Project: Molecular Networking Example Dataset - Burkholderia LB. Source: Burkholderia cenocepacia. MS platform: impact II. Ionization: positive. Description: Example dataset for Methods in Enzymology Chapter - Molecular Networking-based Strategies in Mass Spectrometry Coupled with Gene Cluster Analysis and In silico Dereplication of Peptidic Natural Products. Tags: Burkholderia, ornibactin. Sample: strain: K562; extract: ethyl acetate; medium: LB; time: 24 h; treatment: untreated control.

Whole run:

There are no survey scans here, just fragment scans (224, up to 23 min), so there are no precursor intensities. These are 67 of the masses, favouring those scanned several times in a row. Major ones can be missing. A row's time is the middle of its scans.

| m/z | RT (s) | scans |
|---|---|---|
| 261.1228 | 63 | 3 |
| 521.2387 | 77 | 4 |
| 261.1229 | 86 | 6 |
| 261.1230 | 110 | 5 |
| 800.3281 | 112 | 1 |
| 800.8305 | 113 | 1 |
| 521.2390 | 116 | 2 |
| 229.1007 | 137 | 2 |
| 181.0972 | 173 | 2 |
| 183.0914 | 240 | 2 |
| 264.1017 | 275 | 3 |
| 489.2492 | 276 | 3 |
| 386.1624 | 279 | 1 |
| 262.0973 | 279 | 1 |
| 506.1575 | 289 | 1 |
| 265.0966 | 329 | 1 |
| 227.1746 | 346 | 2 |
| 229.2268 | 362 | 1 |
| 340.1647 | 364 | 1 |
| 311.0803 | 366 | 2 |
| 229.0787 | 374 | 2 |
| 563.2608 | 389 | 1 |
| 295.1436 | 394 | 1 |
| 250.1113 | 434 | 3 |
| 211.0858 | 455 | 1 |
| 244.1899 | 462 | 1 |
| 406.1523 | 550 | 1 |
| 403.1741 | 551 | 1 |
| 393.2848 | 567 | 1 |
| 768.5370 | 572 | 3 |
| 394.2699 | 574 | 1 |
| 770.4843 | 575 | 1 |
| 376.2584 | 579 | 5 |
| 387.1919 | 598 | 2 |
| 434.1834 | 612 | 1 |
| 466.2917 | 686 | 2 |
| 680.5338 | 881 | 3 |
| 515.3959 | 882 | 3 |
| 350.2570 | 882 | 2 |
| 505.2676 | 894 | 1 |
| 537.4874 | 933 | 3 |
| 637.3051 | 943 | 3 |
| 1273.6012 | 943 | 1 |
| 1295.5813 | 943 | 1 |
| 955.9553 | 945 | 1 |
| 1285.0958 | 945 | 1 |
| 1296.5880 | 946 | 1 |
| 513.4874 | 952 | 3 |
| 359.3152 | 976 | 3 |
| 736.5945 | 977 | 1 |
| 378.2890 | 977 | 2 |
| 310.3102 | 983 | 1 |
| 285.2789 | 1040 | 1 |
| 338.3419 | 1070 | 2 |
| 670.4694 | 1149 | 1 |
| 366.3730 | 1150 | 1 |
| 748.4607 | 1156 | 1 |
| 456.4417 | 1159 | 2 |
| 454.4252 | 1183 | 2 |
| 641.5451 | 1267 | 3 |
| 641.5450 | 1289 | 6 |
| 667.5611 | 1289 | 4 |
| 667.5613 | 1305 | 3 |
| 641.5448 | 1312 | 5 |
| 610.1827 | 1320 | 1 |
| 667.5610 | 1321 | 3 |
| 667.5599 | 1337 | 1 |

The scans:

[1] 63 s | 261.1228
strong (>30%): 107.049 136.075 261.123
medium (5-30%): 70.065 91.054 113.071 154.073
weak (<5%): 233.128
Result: C14H16N2O3, seen as [M+H]+. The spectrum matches cyclo(tyrosyl-prolyl), O=C1C(Cc2ccc(O)cc2)N=C(O)C2CCCN12 (MSI level 2).

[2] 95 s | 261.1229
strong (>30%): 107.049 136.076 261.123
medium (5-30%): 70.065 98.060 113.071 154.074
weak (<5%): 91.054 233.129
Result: [M+H]+ of cyclo(tyrosyl-prolyl) (C14H16N2O3); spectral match. O=C1C(Cc2ccc(O)cc2)N=C(O)C2CCCN12

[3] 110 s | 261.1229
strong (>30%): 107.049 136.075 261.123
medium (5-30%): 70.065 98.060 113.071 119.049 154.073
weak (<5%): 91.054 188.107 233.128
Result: Neutral formula C14H16N2O3 ([M+H]+); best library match cyclo(tyrosyl-prolyl), SMILES O=C1C(Cc2ccc(O)cc2)N=C(O)C2CCCN12.

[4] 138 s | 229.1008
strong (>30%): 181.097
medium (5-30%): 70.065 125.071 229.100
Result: Mass differences fit CH4S to 181.097. Tentatively cyclo(methionylpropyl), CSCCC1NC(=O)C2CCCN2C1=O or a related isomer (C10H16N2O2S, [M+H]+).

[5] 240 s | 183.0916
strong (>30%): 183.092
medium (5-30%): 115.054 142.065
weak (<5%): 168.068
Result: Harman, Cc1nccc2c1[nH]c1ccccc12; C12H10N2, [M+H]+. No standard was run.
Chance of each structure for C12H10N2 [M+H]+: Harman, Cc1nccc2c1[nH]c1ccccc12, p=0.92 | none of these, p=0.08

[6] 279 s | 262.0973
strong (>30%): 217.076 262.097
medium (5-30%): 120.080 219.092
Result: Mass differences fit HNCO to 219.092, CH3NO to 217.076. Tentatively 10H-indolo[3,2-b]quinoline-11-carboxamide, NC(=O)c1c2ccccc2nc2c1[nH]c1ccccc12 (C16H11N3O, [M+H]+).
Chance of each structure for C16H11N3O [M+H]+: 10H-indolo[3,2-b]quinoline-11-carboxamide, NC(=O)c1c2ccccc2nc2c1[nH]c1ccccc12, p=0.63 | none of these, p=0.37

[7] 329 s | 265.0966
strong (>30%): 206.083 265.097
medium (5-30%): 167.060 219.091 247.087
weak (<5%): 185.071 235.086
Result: Mass differences fit H2O to 247.087, CH2O2 to 219.091. Likely Perlolyrine, OCc1ccc(-c2nccc3c2[nH]c2ccccc23)o1 (C16H12N2O2, [M+H]+).
Chance of each structure for C16H12N2O2 [M+H]+: Perlolyrine, OCc1ccc(-c2nccc3c2[nH]c2ccccc23)o1, p=0.73 | none of these, p=0.27

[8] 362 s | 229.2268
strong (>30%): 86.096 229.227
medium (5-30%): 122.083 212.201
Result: Mass differences fit NH3 to 212.201. Tentatively N-(5-aminopentyl)octanamide, CCCCCCCC(=O)NCCCCCN or a related isomer (C13H28N2O, [M+H]+). This structure is predicted, not taken from a compound database.

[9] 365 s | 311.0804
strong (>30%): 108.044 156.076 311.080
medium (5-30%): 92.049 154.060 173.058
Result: Level 2: Sulfadimethoxine | C12H14N4O4S | [M+H]+ | COc1cc(NS(=O)(=O)c2ccc(N)cc2)nc(OC)n1

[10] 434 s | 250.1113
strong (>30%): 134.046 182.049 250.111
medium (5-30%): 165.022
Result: C11H16N5S+; most likely C11H15N5S as [M+H]+. No structure assigned. Class: Imidazopyrimidines.
Chance of each structure for C11H15N5S [M+H]+: N-(3-methylbut-2-enyl)-2-methylsulfanyl-7H-purin-6-amine, CSc1nc(NCC=C(C)C)c2[nH]cnc2n1, p=0.34 | none of these, p=0.66

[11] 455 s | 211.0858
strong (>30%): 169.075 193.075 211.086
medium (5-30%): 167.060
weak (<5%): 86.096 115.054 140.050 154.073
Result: Mass differences fit H2O to 193.075, C2H2O to 169.075. Likely 1-acetyl beta carboline, CC(=O)c1nccc2c1[nH]c1ccccc12 (C13H10N2O, [M+H]+).
Chance of each structure for C13H10N2O [M+H]+: 1-acetyl beta carboline, CC(=O)c1nccc2c1[nH]c1ccccc12, p=0.74 | 1-(3H-benzo[e]benzimidazol-2-yl)ethanone, CC(=O)c1nc2c(ccc3ccccc32)[nH]1, p=0.05 | none of these, p=0.21

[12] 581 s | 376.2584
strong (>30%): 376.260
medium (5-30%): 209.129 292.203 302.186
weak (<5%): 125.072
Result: Likely CC(C)(C)C(=O)Nc1cc(NC(=O)C(C)(C)C)cc(NC(=O)C(C)(C)C)c1 (C21H33N3O3, [M+H]+).
Chance of each structure for C21H33N3O3 [M+H]+: CC(C)(C)C(=O)Nc1cc(NC(=O)C(C)(C)C)cc(NC(=O)C(C)(C)C)c1, p=0.72 | none of these, p=0.28

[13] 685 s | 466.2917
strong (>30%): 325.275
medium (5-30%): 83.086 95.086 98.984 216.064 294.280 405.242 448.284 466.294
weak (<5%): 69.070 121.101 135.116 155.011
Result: Fragments are those of a lysophosphatidylethanolamine. Mass fits LPE 17:1, C22H44NO7P, as [M+H]+.

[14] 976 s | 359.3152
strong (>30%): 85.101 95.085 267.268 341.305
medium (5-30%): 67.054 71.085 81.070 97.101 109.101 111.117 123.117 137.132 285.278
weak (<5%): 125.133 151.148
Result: [M+H]+ of C21H42O4. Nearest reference: MG 18:0; the fit is partial.

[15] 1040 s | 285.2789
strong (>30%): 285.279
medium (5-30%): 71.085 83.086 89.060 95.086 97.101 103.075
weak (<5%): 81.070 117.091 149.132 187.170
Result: Tentatively stearic acid, CCCCCCCCCCCCCCCCCC(=O)O or a related isomer (C18H36O2, [M+H]+). Class: Fatty Acyls.

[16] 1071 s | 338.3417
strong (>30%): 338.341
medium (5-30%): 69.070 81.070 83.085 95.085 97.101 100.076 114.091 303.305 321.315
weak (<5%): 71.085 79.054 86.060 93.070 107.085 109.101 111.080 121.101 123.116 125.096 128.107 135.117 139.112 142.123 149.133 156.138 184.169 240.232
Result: Lipid FA 22:1 amide (C22H43NO, [M+H]+), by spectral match.

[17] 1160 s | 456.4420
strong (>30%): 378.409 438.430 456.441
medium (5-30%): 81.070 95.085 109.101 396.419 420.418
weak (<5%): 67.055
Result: Mass differences fit H2O to 438.430, 2 H2O to 420.418, C2H4O2 to 396.419. Likely the lipid Cer 28:0;O2 (C28H57NO3, [M+H]+).

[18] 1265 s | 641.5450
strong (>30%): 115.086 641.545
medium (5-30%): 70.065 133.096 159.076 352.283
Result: C37H73N2O6+; most likely C37H72N2O6 as [M+H]+. No structure assigned.

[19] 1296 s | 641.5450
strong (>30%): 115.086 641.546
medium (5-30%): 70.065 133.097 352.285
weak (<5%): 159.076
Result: C37H73N2O6+; most likely C37H72N2O6 as [M+H]+. No structure assigned. Class: Carboxylic acids and derivatives.

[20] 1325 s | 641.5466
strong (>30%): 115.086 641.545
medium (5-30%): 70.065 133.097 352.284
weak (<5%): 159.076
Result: C37H73N2O6+; most likely C37H72N2O6 as [M+H]+. No structure assigned.

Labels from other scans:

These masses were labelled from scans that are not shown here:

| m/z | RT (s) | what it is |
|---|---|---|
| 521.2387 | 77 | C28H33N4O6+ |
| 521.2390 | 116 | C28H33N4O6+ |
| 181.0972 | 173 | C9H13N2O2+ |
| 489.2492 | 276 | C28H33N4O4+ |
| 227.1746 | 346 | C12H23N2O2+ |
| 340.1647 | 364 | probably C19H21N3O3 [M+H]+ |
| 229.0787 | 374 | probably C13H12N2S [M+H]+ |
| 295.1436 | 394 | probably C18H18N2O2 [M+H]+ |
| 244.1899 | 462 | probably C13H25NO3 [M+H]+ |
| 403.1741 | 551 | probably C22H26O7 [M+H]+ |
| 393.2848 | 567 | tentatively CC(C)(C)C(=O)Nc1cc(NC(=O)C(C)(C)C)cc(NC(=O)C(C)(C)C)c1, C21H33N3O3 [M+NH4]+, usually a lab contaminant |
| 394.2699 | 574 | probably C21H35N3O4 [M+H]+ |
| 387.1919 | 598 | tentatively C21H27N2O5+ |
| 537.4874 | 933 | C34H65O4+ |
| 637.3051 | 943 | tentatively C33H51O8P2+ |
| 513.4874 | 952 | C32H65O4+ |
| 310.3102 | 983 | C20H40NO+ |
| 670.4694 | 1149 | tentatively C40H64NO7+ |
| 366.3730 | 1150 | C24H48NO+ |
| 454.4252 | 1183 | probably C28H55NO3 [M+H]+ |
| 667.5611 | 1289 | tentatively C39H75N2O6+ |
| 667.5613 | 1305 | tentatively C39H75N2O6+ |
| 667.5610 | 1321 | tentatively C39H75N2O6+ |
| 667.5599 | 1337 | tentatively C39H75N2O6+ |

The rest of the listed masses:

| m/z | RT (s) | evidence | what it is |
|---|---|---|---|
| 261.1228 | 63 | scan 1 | putatively cyclo(tyrosyl-prolyl), C14H16N2O3 [M+H]+ |
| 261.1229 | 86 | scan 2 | putatively cyclo(tyrosyl-prolyl), C14H16N2O3 [M+H]+ |
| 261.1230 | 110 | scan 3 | putatively cyclo(tyrosyl-prolyl), C14H16N2O3 [M+H]+ |
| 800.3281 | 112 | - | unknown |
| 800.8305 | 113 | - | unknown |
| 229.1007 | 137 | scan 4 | tentatively cyclo(methionylpropyl) or an isomer, C10H16N2O2S [M+H]+ |
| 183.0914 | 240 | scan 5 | Harman, C12H10N2 [M+H]+ |
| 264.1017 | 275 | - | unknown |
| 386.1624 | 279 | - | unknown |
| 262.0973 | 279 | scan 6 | tentatively 10H-indolo[3,2-b]quinoline-11-carboxamide, C16H11N3O [M+H]+ |
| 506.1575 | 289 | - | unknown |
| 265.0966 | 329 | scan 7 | likely Perlolyrine, C16H12N2O2 [M+H]+ |
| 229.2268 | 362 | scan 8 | tentatively N-(5-aminopentyl)octanamide or an isomer, C13H28N2O [M+H]+ |
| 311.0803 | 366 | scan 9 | putatively Sulfadimethoxine, C12H14N4O4S [M+H]+, often an added standard |
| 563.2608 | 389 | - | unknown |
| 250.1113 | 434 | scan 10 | probably C11H15N5S [M+H]+ |
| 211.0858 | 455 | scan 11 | likely 1-acetyl beta carboline, C13H10N2O [M+H]+ |
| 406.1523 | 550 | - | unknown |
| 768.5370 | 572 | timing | probably [2M+NH4]+ of the molecule that gives 393.2848 (C21H33N3O3), usually a lab contaminant |
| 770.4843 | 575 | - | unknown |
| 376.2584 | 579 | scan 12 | likely CC(C)(C)C(=O)Nc1cc(NC(=O)C(C)(C)C)cc(NC(=O)C(C)(C)C)c1, C21H33N3O3 [M+H]+, usually a lab contaminant |
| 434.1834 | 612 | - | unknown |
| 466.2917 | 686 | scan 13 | LPE 17:1, C22H44NO7P [M+H]+ |
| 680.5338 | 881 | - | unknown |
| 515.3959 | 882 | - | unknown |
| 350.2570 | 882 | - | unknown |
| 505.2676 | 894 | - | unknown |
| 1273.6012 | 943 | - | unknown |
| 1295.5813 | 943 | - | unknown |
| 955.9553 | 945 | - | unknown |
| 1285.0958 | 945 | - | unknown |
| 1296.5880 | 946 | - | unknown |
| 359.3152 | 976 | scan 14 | tentatively MG 18:0 or an isomer, C21H42O4 [M+H]+ |
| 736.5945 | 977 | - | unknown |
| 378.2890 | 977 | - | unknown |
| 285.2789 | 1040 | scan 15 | tentatively stearic acid or an isomer, C18H36O2 [M+H]+ |
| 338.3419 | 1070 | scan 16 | putatively FA 22:1 amide, C22H43NO [M+H]+, usually a lab contaminant |
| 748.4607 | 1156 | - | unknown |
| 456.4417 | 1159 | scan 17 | likely Cer 28:0;O2, C28H57NO3 [M+H]+ |
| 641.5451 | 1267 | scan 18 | probably C37H72N2O6 [M+H]+ |
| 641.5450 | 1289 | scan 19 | probably C37H72N2O6 [M+H]+ |
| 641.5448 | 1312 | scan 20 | probably C37H72N2O6 [M+H]+ |
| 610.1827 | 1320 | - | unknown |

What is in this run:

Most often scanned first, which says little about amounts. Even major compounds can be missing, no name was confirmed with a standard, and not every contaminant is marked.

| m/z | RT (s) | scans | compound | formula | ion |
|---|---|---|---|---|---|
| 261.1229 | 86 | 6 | putatively cyclo(tyrosyl-prolyl) | C14H16N2O3 | [M+H]+ |
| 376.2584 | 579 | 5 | likely CC(C)(C)C(=O)Nc1cc(NC(=O)C(C)(C)C)cc(NC(=O)C(C)(C)C)c1, usually a lab contaminant | C21H33N3O3 | [M+H]+ |
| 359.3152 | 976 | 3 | tentatively MG 18:0 or an isomer | C21H42O4 | [M+H]+ |
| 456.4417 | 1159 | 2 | likely Cer 28:0;O2 | C28H57NO3 | [M+H]+ |
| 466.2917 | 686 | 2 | LPE 17:1 | C22H44NO7P | [M+H]+ |
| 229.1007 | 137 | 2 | tentatively cyclo(methionylpropyl) or an isomer | C10H16N2O2S | [M+H]+ |
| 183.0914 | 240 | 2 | Harman | C12H10N2 | [M+H]+ |
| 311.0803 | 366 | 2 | putatively Sulfadimethoxine, often an added standard | C12H14N4O4S | [M+H]+ |
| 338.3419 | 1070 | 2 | putatively FA 22:1 amide, usually a lab contaminant | C22H43NO | [M+H]+ |
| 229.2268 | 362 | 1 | tentatively N-(5-aminopentyl)octanamide or an isomer | C13H28N2O | [M+H]+ |
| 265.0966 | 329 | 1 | likely Perlolyrine | C16H12N2O2 | [M+H]+ |
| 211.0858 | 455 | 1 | likely 1-acetyl beta carboline | C13H10N2O | [M+H]+ |
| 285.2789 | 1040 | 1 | tentatively stearic acid or an isomer | C18H36O2 | [M+H]+ |
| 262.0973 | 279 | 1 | tentatively 10H-indolo[3,2-b]quinoline-11-carboxamide | C16H11N3O | [M+H]+ |